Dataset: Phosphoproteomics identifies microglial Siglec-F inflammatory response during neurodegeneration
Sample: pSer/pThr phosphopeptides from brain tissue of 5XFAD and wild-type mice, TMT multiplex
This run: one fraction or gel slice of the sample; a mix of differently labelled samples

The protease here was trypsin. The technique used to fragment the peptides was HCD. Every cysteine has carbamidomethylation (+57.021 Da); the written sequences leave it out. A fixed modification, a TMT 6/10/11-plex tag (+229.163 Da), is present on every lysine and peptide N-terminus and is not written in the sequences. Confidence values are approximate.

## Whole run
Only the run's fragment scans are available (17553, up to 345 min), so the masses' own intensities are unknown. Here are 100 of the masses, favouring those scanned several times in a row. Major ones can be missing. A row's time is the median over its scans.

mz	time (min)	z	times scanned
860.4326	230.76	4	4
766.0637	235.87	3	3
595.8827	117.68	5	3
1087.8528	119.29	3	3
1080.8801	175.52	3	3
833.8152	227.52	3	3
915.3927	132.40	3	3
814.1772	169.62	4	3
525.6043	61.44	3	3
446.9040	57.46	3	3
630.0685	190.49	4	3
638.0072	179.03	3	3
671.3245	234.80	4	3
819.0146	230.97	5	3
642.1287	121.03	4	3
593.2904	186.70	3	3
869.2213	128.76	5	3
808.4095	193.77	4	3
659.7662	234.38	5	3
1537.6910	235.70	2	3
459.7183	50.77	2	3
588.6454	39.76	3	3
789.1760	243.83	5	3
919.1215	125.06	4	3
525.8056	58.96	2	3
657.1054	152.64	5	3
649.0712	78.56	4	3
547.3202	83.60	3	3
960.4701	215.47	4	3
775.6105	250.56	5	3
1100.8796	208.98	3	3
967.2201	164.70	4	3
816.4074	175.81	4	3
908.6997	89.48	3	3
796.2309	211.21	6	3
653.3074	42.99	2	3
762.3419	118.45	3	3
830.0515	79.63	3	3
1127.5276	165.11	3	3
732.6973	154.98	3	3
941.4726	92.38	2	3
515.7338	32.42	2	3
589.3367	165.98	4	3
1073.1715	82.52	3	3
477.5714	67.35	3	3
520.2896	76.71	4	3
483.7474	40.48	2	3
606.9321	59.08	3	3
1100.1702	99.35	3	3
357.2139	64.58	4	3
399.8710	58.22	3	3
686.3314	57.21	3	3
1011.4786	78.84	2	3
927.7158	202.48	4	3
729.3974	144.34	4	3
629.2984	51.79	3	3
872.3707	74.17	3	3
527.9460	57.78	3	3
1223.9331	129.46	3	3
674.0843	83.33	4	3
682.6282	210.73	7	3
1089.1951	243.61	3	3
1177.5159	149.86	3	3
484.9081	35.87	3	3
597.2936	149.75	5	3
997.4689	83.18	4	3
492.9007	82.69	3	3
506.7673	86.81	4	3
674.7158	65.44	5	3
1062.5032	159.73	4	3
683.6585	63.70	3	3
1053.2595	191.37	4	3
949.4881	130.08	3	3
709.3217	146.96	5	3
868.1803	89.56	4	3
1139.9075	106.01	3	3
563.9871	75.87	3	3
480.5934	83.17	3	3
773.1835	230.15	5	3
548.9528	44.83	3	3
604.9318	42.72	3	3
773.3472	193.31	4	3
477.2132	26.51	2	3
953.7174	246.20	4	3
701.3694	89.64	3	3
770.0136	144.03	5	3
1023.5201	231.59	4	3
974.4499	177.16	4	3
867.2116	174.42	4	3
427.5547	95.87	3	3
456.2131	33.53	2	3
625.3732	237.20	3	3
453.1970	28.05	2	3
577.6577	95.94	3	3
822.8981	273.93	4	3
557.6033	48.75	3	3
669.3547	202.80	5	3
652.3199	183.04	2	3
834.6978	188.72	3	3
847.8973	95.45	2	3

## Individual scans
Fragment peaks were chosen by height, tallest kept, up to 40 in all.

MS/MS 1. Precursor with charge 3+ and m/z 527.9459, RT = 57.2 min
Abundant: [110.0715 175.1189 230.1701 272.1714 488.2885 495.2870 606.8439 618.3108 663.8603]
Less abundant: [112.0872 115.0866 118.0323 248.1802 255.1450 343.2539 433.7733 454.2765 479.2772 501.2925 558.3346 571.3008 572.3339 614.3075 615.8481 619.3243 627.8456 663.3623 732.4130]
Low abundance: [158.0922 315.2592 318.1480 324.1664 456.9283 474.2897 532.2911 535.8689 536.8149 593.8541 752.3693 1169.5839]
Peak annotations: {"y(1) +R": 175.1189, "y(2) +P": 272.1714, "b(1) +L": 343.2539, "b(3) +CD": 618.3108, "b(4) 2+ +K": 488.2885, "b(5) 2+ +P": 536.8149, "b(6) 2+ +A": 572.3339, "y(1)-NH3": 158.0922, "y(2)-NH3": 255.1450, "y(6)-H3PO4 2+": 433.7733, "y(8)-H3PO4 2+": 571.3008, "b(7)-H3PO4 2+": 606.8439, "a(1)": 315.2592, "precursor-H3PO4 3+": 495.2870, "Imm-R-NH3": 112.0872, "tag ion": 230.1701}
Top candidate: LCDKPAS[+79.9663]PR - 0.99

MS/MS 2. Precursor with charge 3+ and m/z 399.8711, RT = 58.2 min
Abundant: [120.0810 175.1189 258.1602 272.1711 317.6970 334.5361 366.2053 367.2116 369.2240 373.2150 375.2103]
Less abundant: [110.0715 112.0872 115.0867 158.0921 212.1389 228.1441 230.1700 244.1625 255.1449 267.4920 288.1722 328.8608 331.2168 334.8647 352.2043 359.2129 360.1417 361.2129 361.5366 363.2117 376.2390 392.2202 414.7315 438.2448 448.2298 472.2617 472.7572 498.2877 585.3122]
Peak annotations: {"y(1) +R": 175.1189, "y(2) +P": 272.1711, "y(3) +P": 369.2240, "b(1) +E": 359.2129, "b(2) 2+ +R": 258.1602, "y(1)-NH3": 158.0921, "y(2)-NH3": 255.1449, "y(4)-H3PO4": 438.2448, "y(5)-H3PO4": 585.3122, "b(2)-NH3": 498.2877, "b(4)-H3PO4 2+": 366.2053, "b(5)-H3PO4 2+": 414.7315, "a(1)": 331.2168, "precursor-H3PO4 3+": 367.2116, "Imm-R-NH3": 112.0872, "Imm-F": 120.0810, "tag ion": 230.1700}
Top candidate: ERFS[+79.9663]PPR - 0.99

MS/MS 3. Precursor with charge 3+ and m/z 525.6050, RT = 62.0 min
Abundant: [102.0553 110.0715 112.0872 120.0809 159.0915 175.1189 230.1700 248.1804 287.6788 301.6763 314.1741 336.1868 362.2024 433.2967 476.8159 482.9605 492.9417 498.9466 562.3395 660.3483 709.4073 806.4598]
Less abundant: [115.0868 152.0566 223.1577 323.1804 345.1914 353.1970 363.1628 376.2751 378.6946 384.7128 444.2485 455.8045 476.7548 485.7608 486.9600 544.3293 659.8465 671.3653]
Peak annotations: {"y(1) +K": 376.2751, "y(2) +G": 433.2967, "y(3) +E": 562.3395, "y(4) +F": 709.4073, "y(5) +P": 806.4598, "b(3) 2+ +RSE": 301.6763, "y(3)-H2O": 544.3293, "b(4)-H3PO4": 671.3653, "b(4)-H3PO4 2+": 336.1868, "b(5)-H3PO4 2+": 384.7128, "precursor-H3PO4 3+": 492.9417, "Imm-E": 102.0553, "Imm-R-NH3": 112.0872, "Imm-F": 120.0809, "tag ion": 230.1700}
Top candidate: RSES[+79.9663]PFEGK - 0.99

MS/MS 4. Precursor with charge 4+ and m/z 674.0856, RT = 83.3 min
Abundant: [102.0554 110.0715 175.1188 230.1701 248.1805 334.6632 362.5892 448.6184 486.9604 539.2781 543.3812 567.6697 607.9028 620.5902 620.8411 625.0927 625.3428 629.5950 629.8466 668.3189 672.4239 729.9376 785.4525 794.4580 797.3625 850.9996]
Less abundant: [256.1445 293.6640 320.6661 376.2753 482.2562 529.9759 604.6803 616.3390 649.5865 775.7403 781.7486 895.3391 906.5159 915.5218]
Peak annotations: {"y(1) +R": 175.1188, "y(5) 2+": 543.3812, "y(5) 3+": 362.5892, "y(6) 2+ +E": 607.9028, "y(7) 2+ +E": 672.4239, "y(7) 3+": 448.6184, "y(8) 2+ +D": 729.9376, "y(8) 3+": 486.9604, "y(9) 2+ +E": 794.4580, "y(9) 3+": 529.9759, "y(10) 2+ +L": 850.9996, "y(10) 3+": 567.6697, "y(11) 2+ +E": 915.5218, "y(9)-H2O 2+": 785.4525, "y(11)-H2O 2+": 906.5159, "b(7)-H3PO4": 895.3391, "precursor-H3PO4 4+": 649.5865, "Imm-E": 102.0554, "tag ion": 230.1701}
Top candidate: GGS[+79.9663]S[+79.9663]GEELEDEEPVKKR - 0.99

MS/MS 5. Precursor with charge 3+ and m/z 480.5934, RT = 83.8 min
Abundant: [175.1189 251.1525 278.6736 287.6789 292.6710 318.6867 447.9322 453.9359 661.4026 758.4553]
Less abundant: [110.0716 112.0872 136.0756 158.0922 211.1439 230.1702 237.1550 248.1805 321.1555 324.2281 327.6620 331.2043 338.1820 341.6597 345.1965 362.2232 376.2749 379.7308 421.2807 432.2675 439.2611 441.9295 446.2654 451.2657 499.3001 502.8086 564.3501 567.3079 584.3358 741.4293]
Peak annotations: {"y(1) +R": 175.1189, "y(2) +Y": 338.1820, "y(3) +L": 451.2657, "y(4) +L": 564.3501, "y(5) +P": 661.4026, "y(5) 2+": 331.2043, "y(6) +P": 758.4553, "y(6) 2+": 379.7308, "b(1) +D": 345.1965, "b(2) 2+ +R": 251.1525, "b(3) 2+ +T[+79.9663]": 341.6597, "y(1)-NH3": 158.0922, "y(2)-NH3": 321.1555, "y(6)-NH3": 741.4293, "y(8)-H3PO4 2+": 499.3001, "b(3)-H3PO4": 584.3358, "b(3)-H3PO4 2+": 292.6710, "b(6)-H3PO4 2+": 446.2654, "b(7)-H3PO4 2+": 502.8086, "precursor-H3PO4 3+": 447.9322, "PL internal": 211.1439, "PLL internal": 324.2281, "PPLL internal": 421.2807, "Imm-R-NH3": 112.0872, "Imm-Y": 136.0756, "tag ion": 230.1702}
Top candidate: DRT[+79.9663]PPLLYR - 0.99

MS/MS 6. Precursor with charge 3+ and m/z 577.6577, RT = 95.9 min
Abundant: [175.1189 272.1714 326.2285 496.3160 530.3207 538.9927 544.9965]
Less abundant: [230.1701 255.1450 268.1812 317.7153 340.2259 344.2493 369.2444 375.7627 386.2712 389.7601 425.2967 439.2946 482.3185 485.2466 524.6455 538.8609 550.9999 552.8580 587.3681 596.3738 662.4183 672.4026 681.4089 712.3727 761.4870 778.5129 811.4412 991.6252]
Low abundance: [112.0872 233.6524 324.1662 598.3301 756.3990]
Peak annotations: {"y(1) +R": 175.1189, "y(2) +P": 272.1714, "b(1) +R": 386.2712, "b(4) 2+ +PPV": 340.2259, "b(5) +V": 778.5129, "b(5) 2+": 389.7601, "b(6) 2+ +V": 439.2946, "b(7) +N": 991.6252, "b(7) 2+": 496.3160, "b(8) 2+ +L": 552.8580, "b(9) 2+ +S": 596.3738, "y(2)-NH3": 255.1450, "y(7)-H3PO4": 756.3990, "b(2)-NH3 2+": 233.6524, "b(4)-NH3": 662.4183, "b(5)-NH3": 761.4870, "b(9)-H2O 2+": 587.3681, "b(11)-H3PO4 2+": 681.4089, "precursor-H3PO4 3+": 544.9965, "Imm-R-NH3": 112.0872, "tag ion": 230.1701}
Top candidate: RPPVVVNLSTS[+79.9663]PR - 0.90 / RPPVVVNLS[+79.9663]TSPR - 0.05
Too few site-determining ions to place the modification firmly.

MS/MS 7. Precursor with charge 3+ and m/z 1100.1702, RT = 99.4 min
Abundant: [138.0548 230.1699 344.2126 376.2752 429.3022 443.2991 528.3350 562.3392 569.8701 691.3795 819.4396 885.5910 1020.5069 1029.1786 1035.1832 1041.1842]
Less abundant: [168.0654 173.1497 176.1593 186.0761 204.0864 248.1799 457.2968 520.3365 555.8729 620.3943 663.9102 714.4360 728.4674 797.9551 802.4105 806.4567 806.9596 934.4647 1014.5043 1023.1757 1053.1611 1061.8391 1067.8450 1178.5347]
Peak annotations: {"y(1) +K": 376.2752, "y(3) +GE": 562.3392, "y(4) +E": 691.3795, "y(5) +Q": 819.4396, "y(6) +D": 934.4647, "y(8) +ED": 1178.5347, "b(1) +N": 344.2126, "b(2) +L": 457.2968, "b(3) +A": 528.3350, "b(4) +K": 885.5910, "b(4) 2+": 443.2991, "b(6) 2+ +PG": 520.3365, "b(7) 2+ +V": 569.8701, "b(8) 2+ +T": 620.3943, "b(9) 2+ +S": 663.9102, "b(10) 2+ +T": 714.4360, "y(5)-NH3": 802.4105, "b(12)-H3PO4 2+": 806.4567, "a(2)": 429.3022, "tag ion": 230.1699, "b(12)-H3PO4 2+ isotope": 806.9596}
Top candidate: NLAKPGVTSTS[+79.9663]DS[+79.9663]EDEDDQEGEK - 0.85 / NLAKPGVTST[+79.9663]SDS[+79.9663]EDEDDQEGEK - 0.10
Too few site-determining ions to place the modification firmly.

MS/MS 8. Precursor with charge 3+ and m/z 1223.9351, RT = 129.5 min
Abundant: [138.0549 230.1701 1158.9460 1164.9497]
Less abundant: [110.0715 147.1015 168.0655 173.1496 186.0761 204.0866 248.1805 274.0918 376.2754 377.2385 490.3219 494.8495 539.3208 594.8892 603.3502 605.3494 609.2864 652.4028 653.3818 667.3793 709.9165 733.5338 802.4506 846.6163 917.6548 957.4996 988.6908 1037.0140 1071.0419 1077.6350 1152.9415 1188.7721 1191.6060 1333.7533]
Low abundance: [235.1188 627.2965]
Peak annotations: {"y(1) +K": 376.2754, "y(2) +K": 733.5338, "y(3) +L": 846.6163, "y(4) +A": 917.6548, "y(5) +A": 988.6908, "y(5) 2+": 494.8495, "y(7) +AE": 1188.7721, "y(7) 2+": 594.8892, "y(8) 2+ +D": 652.4028, "y(9) 2+ +D": 709.9165, "b(1) +F": 377.2385, "b(2) +I": 490.3219, "b(3) +D": 605.3494, "b(5) +KD": 1077.6350, "b(5) 2+": 539.3208, "b(6) 2+ +Q": 603.3502, "b(7) +Q": 1333.7533, "b(7) 2+": 667.3793, "tag ion": 230.1701}
Top candidate: FIDKDQQPS[+79.9663]GS[+79.9663]EGEDDDAEAALKK - 0.99

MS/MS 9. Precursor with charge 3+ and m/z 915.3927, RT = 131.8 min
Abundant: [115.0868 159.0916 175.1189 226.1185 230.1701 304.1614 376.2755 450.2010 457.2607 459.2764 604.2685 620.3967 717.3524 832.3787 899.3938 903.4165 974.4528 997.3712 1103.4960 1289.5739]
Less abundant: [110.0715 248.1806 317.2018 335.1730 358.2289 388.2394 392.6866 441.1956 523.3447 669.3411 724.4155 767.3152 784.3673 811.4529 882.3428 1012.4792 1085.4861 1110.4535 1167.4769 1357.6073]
Peak annotations: {"y(1) +R": 175.1189, "y(2) +E": 304.1614, "y(5) +GNE": 604.2685, "y(6) +L": 717.3524, "y(7) +D": 832.3787, "y(8) +A": 903.4165, "y(9) +A": 974.4528, "y(10) +E": 1103.4960, "y(11) +W": 1289.5739, "b(1) +S": 317.2018, "b(2) +A": 388.2394, "b(5) +S[+79.9663]PD": 767.3152, "b(6) +D": 882.3428, "b(7) +D": 997.3712, "b(8) +L": 1110.4535, "b(9) +G": 1167.4769, "y(10)-H2O": 1085.4861, "b(3)-H3PO4": 457.2607, "b(5)-H3PO4": 669.3411, "b(6)-H3PO4": 784.3673, "b(7)-H3PO4": 899.3938, "b(8)-H3PO4": 1012.4792, "b(12)-H3PO4": 1357.6073, "Imm-W": 159.0916, "tag ion": 230.1701}
Top candidate: SAS[+79.9663]PDDDLGSSNWEAADLGNEER - 0.99

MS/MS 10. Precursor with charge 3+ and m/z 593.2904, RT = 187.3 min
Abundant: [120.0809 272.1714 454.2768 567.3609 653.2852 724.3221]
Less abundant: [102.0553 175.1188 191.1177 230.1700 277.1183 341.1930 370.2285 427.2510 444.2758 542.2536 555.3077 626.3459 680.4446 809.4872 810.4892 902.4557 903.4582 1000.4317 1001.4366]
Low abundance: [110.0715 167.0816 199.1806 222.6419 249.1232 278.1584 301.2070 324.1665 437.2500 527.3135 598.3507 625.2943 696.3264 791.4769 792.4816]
Peak annotations: {"y(1) +R": 175.1188, "y(2) +P": 272.1714, "b(1) +A": 301.2070, "b(4) +S[+79.9663]GQ": 653.2852, "b(5) +A": 724.3221, "b(7) +FE": 1000.4317, "y(3)-H3PO4": 341.1930, "y(4)-H3PO4": 454.2768, "y(5)-H3PO4": 567.3609, "y(5)-H2O 2+": 324.1665, "y(6)-H3PO4": 680.4446, "y(7)-H3PO4": 809.4872, "b(2)-H3PO4": 370.2285, "b(3)-H3PO4": 427.2510, "b(4)-H3PO4": 555.3077, "b(5)-H3PO4": 626.3459, "b(7)-H3PO4": 902.4557, "a(4)": 625.2943, "a(5)": 696.3264, "FE-CO internal": 249.1232, "FE internal": 277.1183, "Imm-E": 102.0553, "Imm-F": 120.0809, "tag ion": 230.1700, "b(7) isotope": 1001.4366}
Top candidate: AS[+79.9663]GQAFELILS[+79.9663]PR - 0.99

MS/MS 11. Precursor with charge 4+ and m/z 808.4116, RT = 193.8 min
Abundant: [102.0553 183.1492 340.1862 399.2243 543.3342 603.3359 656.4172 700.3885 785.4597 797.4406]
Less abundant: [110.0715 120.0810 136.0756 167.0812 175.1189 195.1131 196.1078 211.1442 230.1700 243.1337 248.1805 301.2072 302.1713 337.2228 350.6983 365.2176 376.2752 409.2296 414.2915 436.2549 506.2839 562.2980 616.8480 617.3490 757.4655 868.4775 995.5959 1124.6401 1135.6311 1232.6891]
Peak annotations: {"y(1) +R": 175.1189, "y(3) +PH": 409.2296, "y(4) +P": 506.2839, "y(5) +P": 603.3359, "y(5) 2+": 302.1713, "y(6) +P": 700.3885, "y(6) 2+": 350.6983, "y(7) +P": 797.4406, "y(7) 2+": 399.2243, "y(8) +A": 868.4775, "y(11) +PGL": 1135.6311, "y(12) +P": 1232.6891, "y(12) 2+": 616.8480, "b(1) +A": 301.2072, "b(2) +L": 414.2915, "b(3) +E": 543.3342, "b(4) +L": 656.4172, "b(5) +E": 785.4597, "b(7) +PL": 995.5959, "b(8) +E": 1124.6401, "a(5)": 757.4655, "PL-CO internal": 183.1492, "PP internal": 195.1131, "PL internal": 211.1442, "LE internal": 243.1337, "LEP internal": 340.1862, "PPGL internal": 365.2176, "PPGLA internal": 436.2549, "Imm-E": 102.0553, "Imm-H": 110.0715, "tag ion": 230.1700, "y(12) 2+ isotope": 617.3490}
Top candidate: ALELEPLELEGS[+79.9663]LAGS[+79.9663]PPGLAPPPPPHR - 0.99

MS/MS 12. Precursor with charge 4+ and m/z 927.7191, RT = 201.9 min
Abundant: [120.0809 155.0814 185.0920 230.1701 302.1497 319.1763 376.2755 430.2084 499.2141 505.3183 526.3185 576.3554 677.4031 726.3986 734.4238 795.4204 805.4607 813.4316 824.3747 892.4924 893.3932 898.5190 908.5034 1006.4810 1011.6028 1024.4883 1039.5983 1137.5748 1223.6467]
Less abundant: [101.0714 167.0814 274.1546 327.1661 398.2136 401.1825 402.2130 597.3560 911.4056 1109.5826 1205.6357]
Peak annotations: {"y(1) +K": 376.2755, "y(2) +E": 505.3183, "y(3) +A": 576.3554, "y(4) +T": 677.4031, "y(5) +G": 734.4238, "y(6) +A": 805.4607, "y(7) +S": 892.4924, "y(10) +PSF": 1223.6467, "b(6)": 824.3747, "b(7) +S": 911.4056, "b(8) +L": 1024.4883, "b(9) +I": 1137.5748, "y(10)-H2O": 1205.6357, "b(4)-H3PO4": 526.3185, "b(5)-H3PO4": 597.3560, "b(6)-H3PO4": 726.3986, "b(7)-H3PO4": 813.4316, "b(7)-H2O": 893.3932, "b(8)-H2O": 1006.4810, "b(9)-H3PO4": 1039.5983, "a(9)": 1109.5826, "PG internal": 155.0814, "PS-H2O internal": 167.0814, "PS internal": 185.0920, "PGF internal": 302.1497, "QPT internal": 327.1661, "PGFQ internal": 430.2084, "PTQGD internal": 499.2141, "Imm-Q": 101.0714, "Imm-F": 120.0809, "tag ion": 230.1701}
Top candidate: LGGS[+79.9663]AESLIPGFQPTQGDAFTTPSFSAGTAEK - 0.90

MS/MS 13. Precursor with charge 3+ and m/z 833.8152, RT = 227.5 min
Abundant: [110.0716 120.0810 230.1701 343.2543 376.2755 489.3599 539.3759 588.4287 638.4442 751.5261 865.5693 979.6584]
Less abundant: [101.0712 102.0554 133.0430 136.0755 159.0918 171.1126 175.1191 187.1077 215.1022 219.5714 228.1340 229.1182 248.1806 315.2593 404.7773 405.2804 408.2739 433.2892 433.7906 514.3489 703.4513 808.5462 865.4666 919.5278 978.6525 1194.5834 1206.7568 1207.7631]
Peak annotations: {"y(1) +K": 376.2755, "y(2) +I": 489.3599, "y(3) +V": 588.4287, "y(4) +D": 703.4513, "y(6) +SE": 919.5278, "y(8) +DC": 1194.5834, "b(1) +L": 343.2543, "b(3) +PV": 539.3759, "b(4) +V": 638.4442, "b(5) +I": 751.5261, "b(6) +G": 808.5462, "b(7) +G": 865.5693, "b(8) +L": 978.6525, "b(10) +LD": 1206.7568, "a(1)": 315.2593, "IG internal": 171.1126, "DV-CO internal": 187.1077, "DV internal": 215.1022, "IGG internal": 228.1340, "LD internal": 229.1182, "Imm-E": 102.0554, "Imm-C(cam)": 133.0430, "tag ion": 230.1701, "b(8) isotope": 979.6584, "b(10) isotope": 1207.7631}
Top candidate: LPVVIGGLLDVDCSEDVIK - 0.99

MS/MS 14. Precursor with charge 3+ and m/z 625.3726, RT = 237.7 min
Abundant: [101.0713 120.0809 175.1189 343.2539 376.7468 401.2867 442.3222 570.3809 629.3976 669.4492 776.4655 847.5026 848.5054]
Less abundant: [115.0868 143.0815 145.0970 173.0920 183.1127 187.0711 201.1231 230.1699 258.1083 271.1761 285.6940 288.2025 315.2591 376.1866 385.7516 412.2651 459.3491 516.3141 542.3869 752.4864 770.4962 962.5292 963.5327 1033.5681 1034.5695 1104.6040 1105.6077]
Peak annotations: {"y(1) +R": 175.1189, "y(2) +I": 288.2025, "y(3) +L": 401.2867, "y(4) +D": 516.3141, "y(5) +L": 629.3976, "y(6) +F": 776.4655, "y(7) +A": 847.5026, "y(8) +D": 962.5292, "y(9) +A": 1033.5681, "y(10) +A": 1104.6040, "b(1) +I": 343.2539, "b(2) +V": 442.3222, "b(3) +Q": 570.3809, "b(4) +V": 669.4492, "b(5) +T": 770.4962, "y(2)-NH3": 271.1761, "b(5)-H2O": 752.4864, "a(1)": 315.2591, "a(3)": 542.3869, "AA-CO internal": 115.0868, "AA internal": 143.0815, "TA-CO internal": 145.0970, "TA internal": 173.0920, "VT-H2O internal": 183.1127, "AD internal": 187.0711, "VT internal": 201.1231, "AAD internal": 258.1083, "FLD internal": 376.1866, "Imm-Q": 101.0713, "Imm-F": 120.0809, "tag ion": 230.1699, "y(7) isotope": 848.5054, "y(8) isotope": 963.5327}
Top candidate: IVQVTAADAFLDLIR - 0.99

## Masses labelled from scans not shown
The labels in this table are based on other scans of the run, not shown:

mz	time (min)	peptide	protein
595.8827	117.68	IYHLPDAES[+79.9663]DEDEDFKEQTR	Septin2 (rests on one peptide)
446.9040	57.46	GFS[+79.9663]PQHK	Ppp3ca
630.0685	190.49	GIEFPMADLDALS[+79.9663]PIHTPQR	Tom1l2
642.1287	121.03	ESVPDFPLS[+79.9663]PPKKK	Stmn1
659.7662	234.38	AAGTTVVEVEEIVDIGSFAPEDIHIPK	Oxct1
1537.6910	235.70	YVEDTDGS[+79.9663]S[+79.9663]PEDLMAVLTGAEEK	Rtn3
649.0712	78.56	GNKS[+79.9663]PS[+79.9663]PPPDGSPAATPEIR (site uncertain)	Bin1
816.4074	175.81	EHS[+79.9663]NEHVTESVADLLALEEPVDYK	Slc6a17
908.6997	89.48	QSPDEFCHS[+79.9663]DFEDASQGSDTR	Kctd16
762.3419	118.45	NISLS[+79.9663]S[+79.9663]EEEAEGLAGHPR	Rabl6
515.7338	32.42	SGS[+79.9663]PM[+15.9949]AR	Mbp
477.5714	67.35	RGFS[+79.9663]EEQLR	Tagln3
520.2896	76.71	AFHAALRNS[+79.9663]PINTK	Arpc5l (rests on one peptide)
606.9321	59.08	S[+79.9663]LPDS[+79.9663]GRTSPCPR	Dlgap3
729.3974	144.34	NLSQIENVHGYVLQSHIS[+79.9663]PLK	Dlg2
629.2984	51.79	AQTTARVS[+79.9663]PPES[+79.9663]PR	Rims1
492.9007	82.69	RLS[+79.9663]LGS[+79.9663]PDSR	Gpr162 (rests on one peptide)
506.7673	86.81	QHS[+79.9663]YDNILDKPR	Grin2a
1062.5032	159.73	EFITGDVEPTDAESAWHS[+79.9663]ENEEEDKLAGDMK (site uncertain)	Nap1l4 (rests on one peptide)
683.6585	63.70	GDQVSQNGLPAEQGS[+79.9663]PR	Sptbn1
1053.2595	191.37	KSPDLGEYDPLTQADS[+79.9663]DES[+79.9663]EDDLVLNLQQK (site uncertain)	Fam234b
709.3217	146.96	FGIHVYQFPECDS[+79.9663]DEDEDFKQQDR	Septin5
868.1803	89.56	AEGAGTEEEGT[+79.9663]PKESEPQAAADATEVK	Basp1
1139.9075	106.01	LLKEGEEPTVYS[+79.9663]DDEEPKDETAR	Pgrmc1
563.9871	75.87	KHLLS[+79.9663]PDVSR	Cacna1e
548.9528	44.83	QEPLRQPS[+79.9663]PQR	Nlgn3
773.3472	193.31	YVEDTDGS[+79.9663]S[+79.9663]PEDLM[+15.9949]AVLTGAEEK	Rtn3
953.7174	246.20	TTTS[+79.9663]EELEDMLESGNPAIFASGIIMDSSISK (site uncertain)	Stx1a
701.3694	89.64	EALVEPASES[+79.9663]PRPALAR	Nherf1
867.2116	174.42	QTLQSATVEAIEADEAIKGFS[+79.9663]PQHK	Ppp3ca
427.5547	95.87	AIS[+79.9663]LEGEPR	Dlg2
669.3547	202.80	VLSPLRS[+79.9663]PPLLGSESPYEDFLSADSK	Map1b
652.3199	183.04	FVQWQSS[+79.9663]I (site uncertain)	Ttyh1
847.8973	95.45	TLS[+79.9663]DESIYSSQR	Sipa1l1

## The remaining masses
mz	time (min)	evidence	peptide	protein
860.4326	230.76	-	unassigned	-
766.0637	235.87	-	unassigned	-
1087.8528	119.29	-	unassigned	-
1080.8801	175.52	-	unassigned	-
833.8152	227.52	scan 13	LPVVIGGLLDVDCSEDVIK	Cltc
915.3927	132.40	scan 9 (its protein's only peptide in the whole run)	SAS[+79.9663]PDDDLGSSNWEAADLGNEER	Smap (rests on one peptide)
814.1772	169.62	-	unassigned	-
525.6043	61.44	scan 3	RSES[+79.9663]PFEGK	Map1b
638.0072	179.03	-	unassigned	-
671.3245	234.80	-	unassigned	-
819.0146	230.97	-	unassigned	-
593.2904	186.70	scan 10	AS[+79.9663]GQAFELILS[+79.9663]PR	Stmn1
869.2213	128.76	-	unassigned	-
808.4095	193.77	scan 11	ALELEPLELEGS[+79.9663]LAGS[+79.9663]PPGLAPPPPPHR	Prr7
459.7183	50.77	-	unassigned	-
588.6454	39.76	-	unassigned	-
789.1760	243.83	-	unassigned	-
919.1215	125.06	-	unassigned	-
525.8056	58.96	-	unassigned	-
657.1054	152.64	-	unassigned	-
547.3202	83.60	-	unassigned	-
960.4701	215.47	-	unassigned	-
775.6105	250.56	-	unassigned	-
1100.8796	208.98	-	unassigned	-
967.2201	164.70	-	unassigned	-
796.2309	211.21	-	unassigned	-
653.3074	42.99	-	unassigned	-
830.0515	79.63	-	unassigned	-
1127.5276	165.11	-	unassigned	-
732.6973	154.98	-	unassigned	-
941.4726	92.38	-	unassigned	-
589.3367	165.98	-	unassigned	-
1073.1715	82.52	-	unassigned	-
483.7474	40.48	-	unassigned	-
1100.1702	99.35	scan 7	NLAKPGVTSTS[+79.9663]DS[+79.9663]EDEDDQEGEK (site uncertain)	Psip1
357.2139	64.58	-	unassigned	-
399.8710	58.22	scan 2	ERFS[+79.9663]PPR	Srrt
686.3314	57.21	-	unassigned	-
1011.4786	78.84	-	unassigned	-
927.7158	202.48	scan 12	LGGS[+79.9663]AESLIPGFQPTQGDAFTTPSFSAGTAEK	Aak1
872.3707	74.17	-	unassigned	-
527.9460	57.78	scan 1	LCDKPAS[+79.9663]PR	Dlg2
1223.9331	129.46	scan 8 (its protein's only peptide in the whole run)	FIDKDQQPS[+79.9663]GS[+79.9663]EGEDDDAEAALKK	Thumpd1 (rests on one peptide)
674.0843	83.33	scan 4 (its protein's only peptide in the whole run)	GGS[+79.9663]S[+79.9663]GEELEDEEPVKKR	Hdgfl2 (rests on one peptide)
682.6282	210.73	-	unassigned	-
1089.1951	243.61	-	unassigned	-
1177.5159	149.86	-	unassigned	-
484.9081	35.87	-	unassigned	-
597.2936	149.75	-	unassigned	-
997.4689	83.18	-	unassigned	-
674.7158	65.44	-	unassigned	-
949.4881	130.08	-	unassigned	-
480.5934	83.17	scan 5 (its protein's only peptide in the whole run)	DRT[+79.9663]PPLLYR	Rbm15 (rests on one peptide)
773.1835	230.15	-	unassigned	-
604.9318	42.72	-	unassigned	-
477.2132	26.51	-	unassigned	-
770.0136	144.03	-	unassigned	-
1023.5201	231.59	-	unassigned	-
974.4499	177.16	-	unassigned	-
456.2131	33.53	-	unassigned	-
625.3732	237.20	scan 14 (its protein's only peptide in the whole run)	IVQVTAADAFLDLIR	Slc1a3 (rests on one peptide)
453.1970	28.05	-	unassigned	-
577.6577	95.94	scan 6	RPPVVVNLSTS[+79.9663]PR (site uncertain)	Ajm1
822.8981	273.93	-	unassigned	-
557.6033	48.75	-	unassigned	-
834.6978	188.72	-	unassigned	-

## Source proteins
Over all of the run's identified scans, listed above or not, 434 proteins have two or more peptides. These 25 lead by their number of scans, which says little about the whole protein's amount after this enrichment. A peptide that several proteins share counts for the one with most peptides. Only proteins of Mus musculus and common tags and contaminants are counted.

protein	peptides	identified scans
Microtubule-associated protein 1A (Map1a, Q9QYR6)	38	442
Microtubule-associated protein 1B (Map1b, P14873)	41	419
Tubulin alpha-1A chain (Tuba1a, P68369) (or a close relative)	5	303
Microtubule-associated protein 2 (Map2, P20357)	29	282
Glyceraldehyde-3-phosphate dehydrogenase (Gapdh, P16858)	3	215
Microtubule-associated protein tau (Mapt, P10637)	14	180
Tubulin polymerization-promoting protein (Tppp, Q7TQD2)	6	179
Neurofascin (Nfasc, Q810U3)	3	142
Ankyrin-2 (Ank2, Q8C8R3)	34	140
Syntaxin-1B (Stx1b, P61264)	4	137
Synapsin-1 (Syn1, O88935)	10	128
Protein bassoon (Bsn, O88737)	17	121
Sodium/potassium-transporting ATPase subunit alpha-3 (Atp1a3, Q6PIC6)	8	118
SH3-containing GRB2-like protein 3-interacting protein 1 (Sgip1, Q8VD37)	18	114
Protein piccolo (Pclo, Q9QYX7)	17	114
ATP synthase F(1) complex catalytic subunit beta, mitochondrial (Atp5f1b, P56480)	6	111
Myc box-dependent-interacting protein 1 (Bin1, O08539)	4	108
Stathmin (Stmn1, P54227)	8	105
Reticulon-4 (Rtn4, Q99P72)	9	97
Alpha-adducin (Add1, Q9QYC0)	15	96
Alpha-enolase (Eno1, P17182)	4	94
Actin, cytoplasmic 2 (Actg1, P63260)	3	88
Synaptic vesicle glycoprotein 2A (Sv2a, Q9JIS5)	5	86
Serine/arginine repetitive matrix protein 2 (Srrm2, Q8BTI8)	30	78
Tubulin beta-4A chain (Tubb4a, Q9D6F9)	3	72